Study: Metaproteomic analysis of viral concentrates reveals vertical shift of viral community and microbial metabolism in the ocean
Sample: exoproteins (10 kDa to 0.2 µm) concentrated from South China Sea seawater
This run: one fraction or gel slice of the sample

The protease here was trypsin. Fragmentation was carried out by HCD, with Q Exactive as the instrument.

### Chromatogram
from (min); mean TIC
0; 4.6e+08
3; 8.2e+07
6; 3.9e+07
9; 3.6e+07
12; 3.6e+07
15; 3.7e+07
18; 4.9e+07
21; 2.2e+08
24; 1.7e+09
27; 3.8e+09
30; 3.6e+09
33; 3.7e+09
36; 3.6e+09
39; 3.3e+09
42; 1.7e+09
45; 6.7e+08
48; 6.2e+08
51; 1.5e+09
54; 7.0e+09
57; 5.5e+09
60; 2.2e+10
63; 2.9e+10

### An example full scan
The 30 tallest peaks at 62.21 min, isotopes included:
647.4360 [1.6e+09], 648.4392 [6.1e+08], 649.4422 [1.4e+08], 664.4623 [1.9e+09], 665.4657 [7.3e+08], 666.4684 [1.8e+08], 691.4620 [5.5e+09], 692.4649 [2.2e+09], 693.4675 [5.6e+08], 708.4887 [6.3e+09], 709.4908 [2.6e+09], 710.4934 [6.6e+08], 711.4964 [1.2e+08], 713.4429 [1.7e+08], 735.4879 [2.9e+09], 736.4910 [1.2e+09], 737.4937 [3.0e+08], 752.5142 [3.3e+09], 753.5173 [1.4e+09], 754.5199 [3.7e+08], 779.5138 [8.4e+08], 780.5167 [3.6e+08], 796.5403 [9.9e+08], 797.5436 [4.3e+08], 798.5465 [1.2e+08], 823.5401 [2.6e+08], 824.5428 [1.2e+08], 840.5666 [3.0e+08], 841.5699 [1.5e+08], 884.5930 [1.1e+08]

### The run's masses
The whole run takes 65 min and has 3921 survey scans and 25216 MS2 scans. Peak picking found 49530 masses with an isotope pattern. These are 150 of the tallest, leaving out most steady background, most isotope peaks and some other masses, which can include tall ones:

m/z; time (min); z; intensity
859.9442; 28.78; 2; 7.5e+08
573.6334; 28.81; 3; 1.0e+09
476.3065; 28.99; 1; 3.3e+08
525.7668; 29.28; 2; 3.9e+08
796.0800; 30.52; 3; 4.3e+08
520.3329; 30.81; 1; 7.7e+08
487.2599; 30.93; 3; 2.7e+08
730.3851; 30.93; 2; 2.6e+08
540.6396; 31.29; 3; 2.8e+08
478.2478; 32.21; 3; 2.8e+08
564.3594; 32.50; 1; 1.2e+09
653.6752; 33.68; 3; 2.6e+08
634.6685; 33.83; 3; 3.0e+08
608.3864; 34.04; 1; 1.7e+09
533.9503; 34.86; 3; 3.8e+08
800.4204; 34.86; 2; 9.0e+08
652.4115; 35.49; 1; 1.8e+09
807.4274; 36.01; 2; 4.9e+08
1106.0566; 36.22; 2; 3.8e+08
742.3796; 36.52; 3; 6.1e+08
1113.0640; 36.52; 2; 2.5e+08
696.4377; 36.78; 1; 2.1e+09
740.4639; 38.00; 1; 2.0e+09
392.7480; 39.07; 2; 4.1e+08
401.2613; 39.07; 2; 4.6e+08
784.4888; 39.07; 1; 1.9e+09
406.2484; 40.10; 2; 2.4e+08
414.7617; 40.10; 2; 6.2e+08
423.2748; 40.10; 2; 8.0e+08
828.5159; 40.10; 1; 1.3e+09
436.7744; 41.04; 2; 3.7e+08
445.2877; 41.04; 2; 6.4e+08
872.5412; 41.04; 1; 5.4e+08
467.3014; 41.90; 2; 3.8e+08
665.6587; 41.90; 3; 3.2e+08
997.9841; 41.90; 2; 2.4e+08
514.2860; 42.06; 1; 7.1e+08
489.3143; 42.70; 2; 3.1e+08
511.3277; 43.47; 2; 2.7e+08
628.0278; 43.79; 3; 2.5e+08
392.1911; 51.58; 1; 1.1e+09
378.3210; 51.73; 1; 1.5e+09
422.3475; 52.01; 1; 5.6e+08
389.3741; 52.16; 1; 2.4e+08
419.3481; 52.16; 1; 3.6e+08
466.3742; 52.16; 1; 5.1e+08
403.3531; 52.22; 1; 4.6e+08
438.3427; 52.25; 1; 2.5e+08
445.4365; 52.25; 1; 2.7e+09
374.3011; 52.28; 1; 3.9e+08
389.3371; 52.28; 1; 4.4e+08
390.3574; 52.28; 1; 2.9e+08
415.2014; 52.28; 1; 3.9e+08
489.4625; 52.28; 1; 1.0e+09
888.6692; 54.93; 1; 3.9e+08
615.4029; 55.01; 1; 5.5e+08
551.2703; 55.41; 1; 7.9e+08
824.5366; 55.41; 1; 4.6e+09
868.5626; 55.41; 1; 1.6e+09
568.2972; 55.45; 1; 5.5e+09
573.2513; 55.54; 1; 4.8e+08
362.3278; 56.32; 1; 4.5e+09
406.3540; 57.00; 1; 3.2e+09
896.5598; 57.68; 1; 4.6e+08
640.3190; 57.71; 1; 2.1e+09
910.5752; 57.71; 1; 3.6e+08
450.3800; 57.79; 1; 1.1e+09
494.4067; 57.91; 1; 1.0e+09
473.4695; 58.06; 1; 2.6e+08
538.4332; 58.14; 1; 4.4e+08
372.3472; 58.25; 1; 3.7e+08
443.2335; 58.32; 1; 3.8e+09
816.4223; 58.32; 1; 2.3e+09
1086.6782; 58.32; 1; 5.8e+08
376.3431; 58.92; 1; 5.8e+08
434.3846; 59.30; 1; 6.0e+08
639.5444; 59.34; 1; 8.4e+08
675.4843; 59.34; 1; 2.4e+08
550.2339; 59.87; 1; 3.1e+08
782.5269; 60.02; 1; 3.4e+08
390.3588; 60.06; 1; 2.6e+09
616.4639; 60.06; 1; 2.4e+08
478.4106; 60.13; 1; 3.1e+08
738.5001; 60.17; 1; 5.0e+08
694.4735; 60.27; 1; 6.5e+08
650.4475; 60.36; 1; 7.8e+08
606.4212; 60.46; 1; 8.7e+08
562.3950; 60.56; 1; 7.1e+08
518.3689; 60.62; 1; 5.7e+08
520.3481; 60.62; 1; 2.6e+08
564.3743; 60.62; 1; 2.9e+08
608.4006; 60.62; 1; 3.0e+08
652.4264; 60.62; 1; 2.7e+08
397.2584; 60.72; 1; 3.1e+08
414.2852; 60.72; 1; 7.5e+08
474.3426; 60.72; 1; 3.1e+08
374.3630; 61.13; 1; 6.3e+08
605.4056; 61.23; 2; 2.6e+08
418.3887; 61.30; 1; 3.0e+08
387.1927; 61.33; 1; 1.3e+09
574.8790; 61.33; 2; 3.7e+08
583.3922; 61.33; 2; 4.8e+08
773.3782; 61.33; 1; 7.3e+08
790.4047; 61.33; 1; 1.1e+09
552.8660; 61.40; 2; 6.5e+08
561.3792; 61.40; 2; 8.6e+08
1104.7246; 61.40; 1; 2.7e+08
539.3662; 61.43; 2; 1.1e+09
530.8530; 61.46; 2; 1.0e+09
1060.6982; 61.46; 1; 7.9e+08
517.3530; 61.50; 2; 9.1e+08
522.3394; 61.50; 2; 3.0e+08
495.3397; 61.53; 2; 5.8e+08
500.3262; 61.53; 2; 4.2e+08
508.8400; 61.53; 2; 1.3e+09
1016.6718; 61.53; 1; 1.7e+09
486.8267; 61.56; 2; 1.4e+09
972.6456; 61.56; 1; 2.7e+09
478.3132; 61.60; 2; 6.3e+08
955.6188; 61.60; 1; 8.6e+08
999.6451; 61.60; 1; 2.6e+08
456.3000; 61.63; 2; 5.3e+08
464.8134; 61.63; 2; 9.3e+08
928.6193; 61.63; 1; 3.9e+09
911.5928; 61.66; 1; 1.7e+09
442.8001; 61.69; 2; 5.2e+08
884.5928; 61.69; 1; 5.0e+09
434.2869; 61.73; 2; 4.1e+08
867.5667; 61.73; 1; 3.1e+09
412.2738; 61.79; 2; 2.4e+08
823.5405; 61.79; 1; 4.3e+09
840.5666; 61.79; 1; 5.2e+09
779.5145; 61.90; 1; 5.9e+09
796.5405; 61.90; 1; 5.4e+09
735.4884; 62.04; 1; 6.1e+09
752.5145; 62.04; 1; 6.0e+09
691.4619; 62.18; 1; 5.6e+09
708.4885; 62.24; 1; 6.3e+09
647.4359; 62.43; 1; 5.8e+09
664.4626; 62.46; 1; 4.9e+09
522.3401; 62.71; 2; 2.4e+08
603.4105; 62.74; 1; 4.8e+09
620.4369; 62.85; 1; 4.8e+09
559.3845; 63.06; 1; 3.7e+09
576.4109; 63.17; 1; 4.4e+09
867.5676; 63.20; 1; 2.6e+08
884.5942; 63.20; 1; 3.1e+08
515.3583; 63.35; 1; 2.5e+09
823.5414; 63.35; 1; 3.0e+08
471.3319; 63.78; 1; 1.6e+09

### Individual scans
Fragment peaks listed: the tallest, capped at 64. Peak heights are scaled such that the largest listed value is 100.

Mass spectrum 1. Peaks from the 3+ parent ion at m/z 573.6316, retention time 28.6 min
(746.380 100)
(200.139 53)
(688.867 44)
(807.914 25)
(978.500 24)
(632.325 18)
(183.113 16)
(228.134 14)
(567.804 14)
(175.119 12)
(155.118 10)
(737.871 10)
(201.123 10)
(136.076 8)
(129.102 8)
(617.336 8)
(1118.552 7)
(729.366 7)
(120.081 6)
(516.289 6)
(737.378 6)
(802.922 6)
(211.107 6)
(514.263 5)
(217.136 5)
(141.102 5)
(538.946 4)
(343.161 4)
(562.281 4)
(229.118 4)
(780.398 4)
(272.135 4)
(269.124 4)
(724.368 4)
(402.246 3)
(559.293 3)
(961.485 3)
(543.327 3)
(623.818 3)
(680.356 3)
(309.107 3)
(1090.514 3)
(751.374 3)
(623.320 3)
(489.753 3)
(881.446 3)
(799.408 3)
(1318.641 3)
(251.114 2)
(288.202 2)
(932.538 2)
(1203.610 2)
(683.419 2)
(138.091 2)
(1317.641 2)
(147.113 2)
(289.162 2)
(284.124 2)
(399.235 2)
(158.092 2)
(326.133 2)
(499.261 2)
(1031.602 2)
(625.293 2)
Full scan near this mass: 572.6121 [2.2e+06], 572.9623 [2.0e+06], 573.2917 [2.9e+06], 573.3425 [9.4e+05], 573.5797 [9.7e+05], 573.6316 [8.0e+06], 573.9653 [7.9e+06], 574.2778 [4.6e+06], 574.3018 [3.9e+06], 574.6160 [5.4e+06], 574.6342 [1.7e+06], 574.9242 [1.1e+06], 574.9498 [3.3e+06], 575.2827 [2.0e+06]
Leading candidate: NLDIERPTYTNLNR
Probability correct: 0.99
Assigned peaks:
| m/z | ion |
|---|---|
| 136.08 | imm(Y) |
| 158.09 | y1-NH3 |
| 175.12 | y1 |
| 200.14 | a2 |
| 201.12 | internal LD-CO |
| 211.11 | b2-NH3 |
| 228.13 | b2 |
| 229.12 | internal LD |
| 272.14 | y2-NH3 |
| 289.16 | y2 |
| 326.13 | b3-NH3 |
| 343.16 | b3 |
| 399.24 | internal IER |
| 402.25 | y3 |
| 489.75 | y8++ |
| 499.26 | y4-NH3 |
| 514.26 | internal DIER |
| 516.29 | y4 |
| 559.29 | y9-NH3++ |
| 567.80 | y9++ |
| 617.34 | y5 |
| 623.32 | y10-H2O++ |
| 623.82 | y10-NH3++ |
| 632.33 | y10++ |
| 680.36 | y11-NH3++ |
| 688.87 | y11++ |
| 724.37 | b6-NH3 |
| 737.38 | y12-H2O++ |
| 737.87 | y12-NH3++ |
| 746.38 | y12++ |
| 780.40 | y6 |
| 802.92 | y13++ |
| 881.45 | y7 |
| 978.50 | y8 |
| 1203.61 | b10 |
| 1317.64 | b11 |
| 1318.64 | b11 M+1 |

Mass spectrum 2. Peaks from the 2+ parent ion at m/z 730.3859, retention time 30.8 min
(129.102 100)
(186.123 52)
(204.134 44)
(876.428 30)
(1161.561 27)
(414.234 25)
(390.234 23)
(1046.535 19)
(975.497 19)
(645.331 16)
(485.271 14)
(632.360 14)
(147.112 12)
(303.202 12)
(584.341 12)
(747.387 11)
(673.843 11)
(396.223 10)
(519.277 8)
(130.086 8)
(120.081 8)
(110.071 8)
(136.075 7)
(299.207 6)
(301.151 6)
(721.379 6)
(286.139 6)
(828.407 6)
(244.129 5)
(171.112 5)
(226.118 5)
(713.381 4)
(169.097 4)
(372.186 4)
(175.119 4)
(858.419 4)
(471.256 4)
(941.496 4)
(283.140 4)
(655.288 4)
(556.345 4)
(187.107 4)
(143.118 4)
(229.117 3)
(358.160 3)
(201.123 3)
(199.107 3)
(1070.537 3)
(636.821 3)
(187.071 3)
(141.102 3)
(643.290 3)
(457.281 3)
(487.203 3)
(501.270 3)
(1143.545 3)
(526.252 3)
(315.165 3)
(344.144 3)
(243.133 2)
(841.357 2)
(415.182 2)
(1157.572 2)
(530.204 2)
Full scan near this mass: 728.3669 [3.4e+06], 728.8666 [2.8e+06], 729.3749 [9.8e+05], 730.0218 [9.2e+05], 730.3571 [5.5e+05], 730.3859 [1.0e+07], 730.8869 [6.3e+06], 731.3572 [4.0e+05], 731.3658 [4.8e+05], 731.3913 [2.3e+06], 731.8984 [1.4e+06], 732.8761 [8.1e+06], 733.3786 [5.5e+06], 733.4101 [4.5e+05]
Leading candidate: LGKDAVEDLESVGK
Probability correct: 0.99
Assigned peaks:
| m/z | ion |
|---|---|
| 129.10 | y1-H2O |
| 130.09 | y1-NH3 |
| 143.12 | a2 |
| 147.11 | y1 |
| 171.11 | b2 |
| 186.12 | y2-H2O |
| 187.07 | internal DA |
| 187.11 | y2-NH3 |
| 201.12 | internal VE-CO |
| 204.13 | y2 |
| 229.12 | internal VE |
| 243.13 | internal LE |
| 244.13 | internal KD |
| 286.14 | internal DAV |
| 299.21 | b3 |
| 301.15 | internal GKD |
| 303.20 | y3 |
| 315.17 | internal KDA |
| 344.14 | internal VED |
| 358.16 | internal EDL |
| 372.19 | internal GKDA |
| 390.23 | y4 |
| 396.22 | b4-H2O |
| 414.23 | b4 |
| 415.18 | internal DAVE |
| 485.27 | b5 |
| 487.20 | internal EDLE |
| 501.27 | y5-H2O |
| 519.28 | y5 |
| 556.35 | a6 |
| 584.34 | b6 |
| 632.36 | y6 |
| 636.82 | y12-NH3++ |
| 645.33 | y12++ |
| 673.84 | y13++ |
| 713.38 | b7 |
| 721.38 | parent-H2O++ |
| 747.39 | y7 |
| 828.41 | b8 |
| 858.42 | y8-H2O |
| 876.43 | y8 |
| 941.50 | b9 |
| 975.50 | y9 |
| 1046.54 | y10 |
| 1070.54 | b10 |
| 1143.55 | y11-H2O |
| 1157.57 | b11 |
| 1161.56 | y11 |

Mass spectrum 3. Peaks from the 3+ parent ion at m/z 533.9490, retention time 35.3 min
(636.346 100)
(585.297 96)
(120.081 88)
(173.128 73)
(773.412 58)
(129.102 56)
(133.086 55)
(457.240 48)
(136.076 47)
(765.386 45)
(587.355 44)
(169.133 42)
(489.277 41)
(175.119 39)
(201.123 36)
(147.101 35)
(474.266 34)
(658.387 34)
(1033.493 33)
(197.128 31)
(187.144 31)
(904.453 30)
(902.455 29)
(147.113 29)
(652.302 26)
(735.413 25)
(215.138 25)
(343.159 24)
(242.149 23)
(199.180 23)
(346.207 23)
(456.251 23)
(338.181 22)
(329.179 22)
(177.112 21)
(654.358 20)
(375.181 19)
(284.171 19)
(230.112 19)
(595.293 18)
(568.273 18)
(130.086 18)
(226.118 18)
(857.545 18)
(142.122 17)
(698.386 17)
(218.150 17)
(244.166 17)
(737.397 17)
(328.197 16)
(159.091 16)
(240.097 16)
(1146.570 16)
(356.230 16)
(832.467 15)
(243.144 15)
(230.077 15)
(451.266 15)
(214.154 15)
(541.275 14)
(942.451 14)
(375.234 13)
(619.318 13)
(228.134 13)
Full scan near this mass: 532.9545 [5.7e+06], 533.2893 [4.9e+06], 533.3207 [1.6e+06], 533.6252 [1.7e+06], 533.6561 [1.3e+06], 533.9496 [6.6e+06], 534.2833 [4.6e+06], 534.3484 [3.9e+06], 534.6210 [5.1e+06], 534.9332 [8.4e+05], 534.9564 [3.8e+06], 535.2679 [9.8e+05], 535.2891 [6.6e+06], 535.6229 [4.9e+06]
Leading candidate: NKLNDLEDALQQAK
Probability correct: 0.99
Assigned peaks:
| m/z | ion |
|---|---|
| 129.10 | y1-H2O |
| 130.09 | y1-NH3 |
| 147.11 | y1 |
| 201.12 | y2-NH3 |
| 218.15 | y2 |
| 226.12 | b2-NH3 |
| 243.14 | b2 |
| 328.20 | y3-H2O |
| 329.18 | y3-NH3 |
| 343.16 | internal LND |
| 346.21 | y3 |
| 356.23 | b3 |
| 457.24 | y4-NH3 |
| 474.27 | y4 |
| 568.27 | b5-NH3 |
| 585.30 | b5 |
| 587.36 | y5 |
| 658.39 | y6 |
| 698.39 | b6 |
| 773.41 | y7 |
| 902.46 | y8 |
| 942.45 | b8 |

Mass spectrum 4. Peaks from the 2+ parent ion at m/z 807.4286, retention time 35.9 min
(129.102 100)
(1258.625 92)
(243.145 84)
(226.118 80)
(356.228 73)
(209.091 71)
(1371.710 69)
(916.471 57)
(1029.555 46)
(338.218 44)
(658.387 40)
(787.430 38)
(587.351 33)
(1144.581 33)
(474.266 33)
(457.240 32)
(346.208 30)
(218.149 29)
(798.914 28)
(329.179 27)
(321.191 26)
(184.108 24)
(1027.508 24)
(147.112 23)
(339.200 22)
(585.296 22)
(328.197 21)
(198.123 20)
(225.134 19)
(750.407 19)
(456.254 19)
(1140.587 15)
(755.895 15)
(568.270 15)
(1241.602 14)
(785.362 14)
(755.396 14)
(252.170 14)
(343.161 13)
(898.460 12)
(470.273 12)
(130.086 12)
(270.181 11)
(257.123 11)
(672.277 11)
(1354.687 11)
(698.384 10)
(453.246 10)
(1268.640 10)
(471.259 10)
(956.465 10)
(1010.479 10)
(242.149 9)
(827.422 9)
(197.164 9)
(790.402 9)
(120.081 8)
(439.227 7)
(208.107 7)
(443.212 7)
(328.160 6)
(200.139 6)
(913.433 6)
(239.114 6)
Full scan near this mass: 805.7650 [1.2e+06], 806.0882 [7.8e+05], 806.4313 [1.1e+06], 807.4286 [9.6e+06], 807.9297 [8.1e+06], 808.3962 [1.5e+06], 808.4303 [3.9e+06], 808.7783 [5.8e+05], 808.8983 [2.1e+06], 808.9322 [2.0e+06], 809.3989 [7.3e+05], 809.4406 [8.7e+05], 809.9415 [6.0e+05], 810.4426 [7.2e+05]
Leading candidate: NKLNDLEEALQQAK
Probability correct: 0.99
Assigned peaks:
| m/z | ion |
|---|---|
| 129.10 | y1-H2O |
| 130.09 | y1-NH3 |
| 147.11 | y1 |
| 200.14 | y2-H2O |
| 218.15 | y2 |
| 225.13 | b2-H2O |
| 226.12 | b2-NH3 |
| 242.15 | internal LQ |
| 243.15 | b2 |
| 257.12 | internal QQ |
| 328.16 | internal QQA |
| 328.20 | y3-H2O |
| 329.18 | y3-NH3 |
| 338.22 | b3-H2O |
| 339.20 | b3-NH3 |
| 343.16 | internal LND |
| 346.21 | y3 |
| 356.23 | b3 |
| 443.21 | internal LEEA |
| 453.25 | b4-NH3 |
| 456.25 | y4-H2O |
| 457.24 | y4-NH3 |
| 470.27 | b4 |
| 474.27 | y4 |
| 568.27 | b5-NH3 |
| 585.30 | b5 |
| 587.35 | y5 |
| 658.39 | y6 |
| 698.38 | b6 |
| 750.41 | y13++ |
| 787.43 | y7 |
| 798.91 | parent-NH3++ |
| 827.42 | b7 |
| 898.46 | y8-H2O |
| 916.47 | y8 |
| 956.47 | b8 |
| 1010.48 | b9-NH3 |
| 1027.51 | b9 |
| 1029.56 | y9 |
| 1140.59 | b10 |
| 1144.58 | y10 |
| 1241.60 | y11-NH3 |
| 1258.63 | y11 |
| 1268.64 | b11 |
| 1354.69 | y12-NH3 |
| 1371.71 | y12 |

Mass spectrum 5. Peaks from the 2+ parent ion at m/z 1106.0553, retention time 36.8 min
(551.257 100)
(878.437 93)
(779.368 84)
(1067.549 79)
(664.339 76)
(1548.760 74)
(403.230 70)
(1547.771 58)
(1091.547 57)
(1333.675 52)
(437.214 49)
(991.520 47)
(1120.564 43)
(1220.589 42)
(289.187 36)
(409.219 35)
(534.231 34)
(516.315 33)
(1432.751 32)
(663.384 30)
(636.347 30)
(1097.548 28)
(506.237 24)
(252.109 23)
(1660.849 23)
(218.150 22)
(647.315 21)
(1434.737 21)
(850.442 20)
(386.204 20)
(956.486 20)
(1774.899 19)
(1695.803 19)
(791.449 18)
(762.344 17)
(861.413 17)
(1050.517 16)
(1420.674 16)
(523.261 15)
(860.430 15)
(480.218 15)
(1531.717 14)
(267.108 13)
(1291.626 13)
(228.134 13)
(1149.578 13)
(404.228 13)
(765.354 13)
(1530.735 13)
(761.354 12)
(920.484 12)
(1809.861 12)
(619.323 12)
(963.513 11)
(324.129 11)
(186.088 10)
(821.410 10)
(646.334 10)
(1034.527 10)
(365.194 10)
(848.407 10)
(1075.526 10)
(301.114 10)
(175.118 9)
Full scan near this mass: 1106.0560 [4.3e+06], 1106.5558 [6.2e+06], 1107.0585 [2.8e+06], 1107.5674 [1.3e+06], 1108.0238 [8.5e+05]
Leading candidate: LGEHNIDVLEGNEQFINAAK
Probability correct: 0.99
Assigned peaks:
| m/z | ion |
|---|---|
| 186.09 | internal NA |
| 218.15 | y2 |
| 228.13 | internal NI |
| 252.11 | internal HN |
| 267.11 | internal EH |
| 289.19 | y3 |
| 301.11 | internal EGN |
| 324.13 | internal GEH |
| 365.19 | internal HNI |
| 386.20 | y4-NH3 |
| 403.23 | y4 |
| 409.22 | a4 |
| 437.21 | b4 |
| 480.22 | internal HNID |
| 516.32 | y5 |
| 523.26 | a5 |
| 534.23 | b5-NH3 |
| 551.26 | b5 |
| 636.35 | a6 |
| 646.33 | b6-H2O |
| 647.32 | b6-NH3 |
| 663.38 | y6 |
| 664.34 | b6 |
| 761.35 | b7-H2O |
| 762.34 | b7-NH3 |
| 779.37 | b7 |
| 791.45 | y7 |
| 848.41 | b15++ |
| 850.44 | a8 |
| 860.43 | b8-H2O |
| 861.41 | b8-NH3 |
| 878.44 | b8 |
| 920.48 | y8 |
| 956.49 | y17++ |
| 991.52 | b9 |
| 1034.53 | y9 |
| 1091.55 | y10 |
| 1097.55 | parent-NH3++ |
| 1120.56 | b10 |
| 1220.59 | y11 |
| 1291.63 | b12 |
| 1333.68 | y12 |
| 1420.67 | b13 |
| 1432.75 | y13 |
| 1547.77 | y14 |
| 1660.85 | y15 |
| 1695.80 | b15 |
| 1774.90 | y16 |

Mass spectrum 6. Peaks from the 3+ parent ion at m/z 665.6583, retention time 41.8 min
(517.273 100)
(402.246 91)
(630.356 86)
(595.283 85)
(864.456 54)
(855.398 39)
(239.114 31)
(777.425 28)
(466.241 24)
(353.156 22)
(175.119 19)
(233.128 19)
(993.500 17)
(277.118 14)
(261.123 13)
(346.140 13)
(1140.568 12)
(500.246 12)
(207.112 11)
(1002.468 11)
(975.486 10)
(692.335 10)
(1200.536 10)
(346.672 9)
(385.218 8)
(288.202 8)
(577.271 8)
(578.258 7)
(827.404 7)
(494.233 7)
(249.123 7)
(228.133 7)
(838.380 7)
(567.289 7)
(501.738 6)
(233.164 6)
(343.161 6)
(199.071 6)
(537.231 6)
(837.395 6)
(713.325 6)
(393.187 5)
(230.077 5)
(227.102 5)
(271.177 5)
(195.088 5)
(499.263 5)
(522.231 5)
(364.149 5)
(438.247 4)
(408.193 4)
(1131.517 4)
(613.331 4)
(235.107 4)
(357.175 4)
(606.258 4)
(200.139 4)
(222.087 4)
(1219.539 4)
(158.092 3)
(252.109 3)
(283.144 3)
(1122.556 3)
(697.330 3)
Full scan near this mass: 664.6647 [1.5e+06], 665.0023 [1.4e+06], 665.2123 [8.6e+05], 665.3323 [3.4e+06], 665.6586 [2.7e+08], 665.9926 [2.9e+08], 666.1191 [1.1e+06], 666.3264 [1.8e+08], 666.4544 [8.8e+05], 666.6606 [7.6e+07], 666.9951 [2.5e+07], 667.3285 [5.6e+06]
Leading candidate: THNLEPYFESFIN[Deamidated]NLR
Probability correct: 0.95
Assigned peaks:
| m/z | ion |
|---|---|
| 158.09 | y1-NH3 |
| 175.12 | y1 |
| 200.14 | internal NL-CO |
| 207.11 | internal SF-CO |
| 227.10 | internal EP |
| 228.13 | internal NL |
| 230.08 | internal N[Deamidated]N |
| 233.13 | internal PY-CO |
| 235.11 | internal SF |
| 239.11 | b2 |
| 249.12 | internal FE-CO |
| 252.11 | internal HN |
| 261.12 | internal PY |
| 271.18 | y2-NH3 |
| 277.12 | internal FE |
| 288.20 | y2 |
| 343.16 | internal IN[Deamidated]N |
| 346.14 | internal FES-H2O |
| 346.67 | b6++ |
| 353.16 | b3 |
| 357.18 | internal NLE |
| 364.15 | internal FES |
| 385.22 | y3-NH3 |
| 402.25 | y3 |
| 408.19 | internal PYF |
| 438.25 | a4 |
| 466.24 | b4 |
| 494.23 | internal HNLE |
| 499.26 | y4-H2O |
| 500.25 | y4-NH3 |
| 501.74 | b8++ |
| 517.27 | y4 |
| 537.23 | internal EPYF |
| 567.29 | a5 |
| 577.27 | b5-H2O |
| 578.26 | b5-NH3 |
| 595.28 | b5 |
| 613.33 | y5-NH3 |
| 630.36 | y5 |
| 692.34 | b6 |
| 777.43 | y6 |
| 827.40 | a7 |
| 837.40 | b7-H2O |
| 838.38 | b7-NH3 |
| 855.40 | b7 |
| 864.46 | y7 |
| 975.49 | y8-H2O |
| 993.50 | y8 |
| 1002.47 | b8 |
| 1122.56 | y9-H2O |
| 1131.52 | b9 |
| 1140.57 | y9 |
| 1200.54 | b10-H2O |

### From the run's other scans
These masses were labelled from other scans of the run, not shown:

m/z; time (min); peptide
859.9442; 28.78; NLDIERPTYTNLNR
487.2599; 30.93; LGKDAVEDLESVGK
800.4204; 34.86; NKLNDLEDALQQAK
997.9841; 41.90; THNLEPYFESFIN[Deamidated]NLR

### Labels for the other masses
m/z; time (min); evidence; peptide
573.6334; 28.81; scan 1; NLDIERPTYTNLNR
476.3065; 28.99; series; probably an ethoxylated polymer, in a series with steps of C2H4O
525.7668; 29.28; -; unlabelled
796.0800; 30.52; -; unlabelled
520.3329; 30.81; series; probably an ethoxylated polymer, in a series with steps of C2H4O
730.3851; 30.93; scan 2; LGKDAVEDLESVGK
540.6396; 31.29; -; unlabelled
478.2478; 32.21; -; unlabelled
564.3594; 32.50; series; probably an ethoxylated polymer, in a series with steps of C2H4O
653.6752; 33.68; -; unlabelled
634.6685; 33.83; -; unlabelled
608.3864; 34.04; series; probably an ethoxylated polymer, in a series with steps of C2H4O
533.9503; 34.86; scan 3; NKLNDLEDALQQAK
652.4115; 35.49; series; probably an ethoxylated polymer, in a series with steps of C2H4O
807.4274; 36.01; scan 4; NKLNDLEEALQQAK
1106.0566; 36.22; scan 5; LGEHNIDVLEGNEQFINAAK
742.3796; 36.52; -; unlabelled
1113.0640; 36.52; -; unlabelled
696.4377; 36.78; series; probably an ethoxylated polymer, in a series with steps of C2H4O
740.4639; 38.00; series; probably an ethoxylated polymer, in a series with steps of C2H4O
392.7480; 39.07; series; probably an ethoxylated polymer, in a series with steps of C2H4O
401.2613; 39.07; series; probably an ethoxylated polymer, in a series with steps of C2H4O
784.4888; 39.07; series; probably an ethoxylated polymer, in a series with steps of C2H4O
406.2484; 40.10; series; probably an ethoxylated polymer, in a series with steps of C2H4O
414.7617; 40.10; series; probably an ethoxylated polymer, in a series with steps of C2H4O
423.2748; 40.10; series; probably an ethoxylated polymer, in a series with steps of C2H4O
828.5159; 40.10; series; probably an ethoxylated polymer, in a series with steps of C2H4O
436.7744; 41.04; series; probably an ethoxylated polymer, in a series with steps of C2H4O
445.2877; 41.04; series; probably an ethoxylated polymer, in a series with steps of C2H4O
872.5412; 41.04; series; probably an ethoxylated polymer, in a series with steps of C2H4O
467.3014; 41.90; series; probably an ethoxylated polymer, in a series with steps of C2H4O
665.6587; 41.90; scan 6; THNLEPYFESFIN[Deamidated]NLR
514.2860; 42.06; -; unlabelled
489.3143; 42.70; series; probably an ethoxylated polymer, in a series with steps of C2H4O
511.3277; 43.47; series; probably an ethoxylated polymer, in a series with steps of C2H4O
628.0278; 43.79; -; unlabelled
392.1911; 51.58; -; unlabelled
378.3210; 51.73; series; probably an ethoxylated polymer, in a series with steps of C2H4O
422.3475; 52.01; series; probably an ethoxylated polymer, in a series with steps of C2H4O
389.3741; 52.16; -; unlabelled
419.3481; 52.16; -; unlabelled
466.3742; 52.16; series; probably an ethoxylated polymer, in a series with steps of C2H4O
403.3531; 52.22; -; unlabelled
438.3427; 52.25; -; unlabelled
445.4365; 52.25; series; probably an ethoxylated polymer, in a series with steps of C2H4O
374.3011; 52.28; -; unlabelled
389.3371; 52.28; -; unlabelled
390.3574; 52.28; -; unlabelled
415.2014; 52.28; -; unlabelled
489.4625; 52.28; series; probably an ethoxylated polymer, in a series with steps of C2H4O
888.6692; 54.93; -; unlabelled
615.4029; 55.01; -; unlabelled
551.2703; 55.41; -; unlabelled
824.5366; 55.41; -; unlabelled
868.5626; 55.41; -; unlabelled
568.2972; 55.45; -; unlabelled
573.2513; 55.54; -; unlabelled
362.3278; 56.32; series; probably an ethoxylated polymer, in a series with steps of C2H4O
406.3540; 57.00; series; probably an ethoxylated polymer, in a series with steps of C2H4O
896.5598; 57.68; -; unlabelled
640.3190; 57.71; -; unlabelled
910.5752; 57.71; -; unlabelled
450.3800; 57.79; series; probably an ethoxylated polymer, in a series with steps of C2H4O
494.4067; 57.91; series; probably an ethoxylated polymer, in a series with steps of C2H4O
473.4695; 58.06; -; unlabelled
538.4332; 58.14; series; probably an ethoxylated polymer, in a series with steps of C2H4O
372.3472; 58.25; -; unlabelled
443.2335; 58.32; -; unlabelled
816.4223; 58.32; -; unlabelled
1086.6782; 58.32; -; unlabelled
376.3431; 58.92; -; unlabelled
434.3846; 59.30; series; probably an ethoxylated polymer, in a series with steps of C2H4O
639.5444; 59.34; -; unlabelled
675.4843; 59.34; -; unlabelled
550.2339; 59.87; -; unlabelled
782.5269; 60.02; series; probably an ethoxylated polymer, in a series with steps of C2H4O
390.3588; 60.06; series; probably an ethoxylated polymer, in a series with steps of C2H4O
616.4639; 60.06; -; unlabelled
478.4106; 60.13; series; probably an ethoxylated polymer, in a series with steps of C2H4O
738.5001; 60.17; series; probably an ethoxylated polymer, in a series with steps of C2H4O
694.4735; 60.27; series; probably an ethoxylated polymer, in a series with steps of C2H4O
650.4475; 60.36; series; probably an ethoxylated polymer, in a series with steps of C2H4O
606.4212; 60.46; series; probably an ethoxylated polymer, in a series with steps of C2H4O
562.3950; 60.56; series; probably an ethoxylated polymer, in a series with steps of C2H4O
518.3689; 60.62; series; probably an ethoxylated polymer, in a series with steps of C2H4O
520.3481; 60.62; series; probably an ethoxylated polymer, in a series with steps of C2H4O
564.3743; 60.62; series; probably an ethoxylated polymer, in a series with steps of C2H4O
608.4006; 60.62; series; probably an ethoxylated polymer, in a series with steps of C2H4O
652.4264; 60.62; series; probably an ethoxylated polymer, in a series with steps of C2H4O
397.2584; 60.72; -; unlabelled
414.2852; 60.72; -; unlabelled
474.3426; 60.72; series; probably an ethoxylated polymer, in a series with steps of C2H4O
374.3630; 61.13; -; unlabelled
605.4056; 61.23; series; probably an ethoxylated polymer, in a series with steps of C2H4O
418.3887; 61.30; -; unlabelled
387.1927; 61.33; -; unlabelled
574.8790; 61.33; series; probably an ethoxylated polymer, in a series with steps of C2H4O
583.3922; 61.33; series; probably an ethoxylated polymer, in a series with steps of C2H4O
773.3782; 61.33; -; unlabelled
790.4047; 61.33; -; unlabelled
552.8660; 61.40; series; probably an ethoxylated polymer, in a series with steps of C2H4O
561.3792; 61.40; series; probably an ethoxylated polymer, in a series with steps of C2H4O
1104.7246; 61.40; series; probably an ethoxylated polymer, in a series with steps of C2H4O
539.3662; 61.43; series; probably an ethoxylated polymer, in a series with steps of C2H4O
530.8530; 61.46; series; probably an ethoxylated polymer, in a series with steps of C2H4O
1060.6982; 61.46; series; probably an ethoxylated polymer, in a series with steps of C2H4O
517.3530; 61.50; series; probably an ethoxylated polymer, in a series with steps of C2H4O
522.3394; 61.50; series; probably an ethoxylated polymer, in a series with steps of C2H4O
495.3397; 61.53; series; probably an ethoxylated polymer, in a series with steps of C2H4O
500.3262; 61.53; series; probably an ethoxylated polymer, in a series with steps of C2H4O
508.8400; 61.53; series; probably an ethoxylated polymer, in a series with steps of C2H4O
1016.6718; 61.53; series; probably an ethoxylated polymer, in a series with steps of C2H4O
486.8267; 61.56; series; probably an ethoxylated polymer, in a series with steps of C2H4O
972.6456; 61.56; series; probably an ethoxylated polymer, in a series with steps of C2H4O
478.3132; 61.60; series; probably an ethoxylated polymer, in a series with steps of C2H4O
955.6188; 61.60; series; probably an ethoxylated polymer, in a series with steps of C2H4O
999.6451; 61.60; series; probably an ethoxylated polymer, in a series with steps of C2H4O
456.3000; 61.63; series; probably an ethoxylated polymer, in a series with steps of C2H4O
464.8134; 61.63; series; probably an ethoxylated polymer, in a series with steps of C2H4O
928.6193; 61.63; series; probably an ethoxylated polymer, in a series with steps of C2H4O
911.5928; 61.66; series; probably an ethoxylated polymer, in a series with steps of C2H4O
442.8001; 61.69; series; probably an ethoxylated polymer, in a series with steps of C2H4O
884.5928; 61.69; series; probably an ethoxylated polymer, in a series with steps of C2H4O
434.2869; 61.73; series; probably an ethoxylated polymer, in a series with steps of C2H4O
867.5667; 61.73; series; probably an ethoxylated polymer, in a series with steps of C2H4O
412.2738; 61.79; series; probably an ethoxylated polymer, in a series with steps of C2H4O
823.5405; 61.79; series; probably an ethoxylated polymer, in a series with steps of C2H4O
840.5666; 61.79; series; probably an ethoxylated polymer, in a series with steps of C2H4O
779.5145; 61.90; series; probably an ethoxylated polymer, in a series with steps of C2H4O
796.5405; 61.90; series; probably an ethoxylated polymer, in a series with steps of C2H4O
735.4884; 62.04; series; probably an ethoxylated polymer, in a series with steps of C2H4O
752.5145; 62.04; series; probably an ethoxylated polymer, in a series with steps of C2H4O
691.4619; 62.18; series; probably an ethoxylated polymer, in a series with steps of C2H4O
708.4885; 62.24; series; probably an ethoxylated polymer, in a series with steps of C2H4O
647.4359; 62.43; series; probably an ethoxylated polymer, in a series with steps of C2H4O
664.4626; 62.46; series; probably an ethoxylated polymer, in a series with steps of C2H4O
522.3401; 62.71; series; probably an ethoxylated polymer, in a series with steps of C2H4O
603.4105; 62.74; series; probably an ethoxylated polymer, in a series with steps of C2H4O
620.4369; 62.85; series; probably an ethoxylated polymer, in a series with steps of C2H4O
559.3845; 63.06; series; probably an ethoxylated polymer, in a series with steps of C2H4O
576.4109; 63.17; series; probably an ethoxylated polymer, in a series with steps of C2H4O
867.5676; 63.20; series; probably an ethoxylated polymer, in a series with steps of C2H4O
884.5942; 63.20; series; probably an ethoxylated polymer, in a series with steps of C2H4O
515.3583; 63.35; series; probably an ethoxylated polymer, in a series with steps of C2H4O
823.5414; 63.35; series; probably an ethoxylated polymer, in a series with steps of C2H4O
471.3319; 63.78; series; probably an ethoxylated polymer, in a series with steps of C2H4O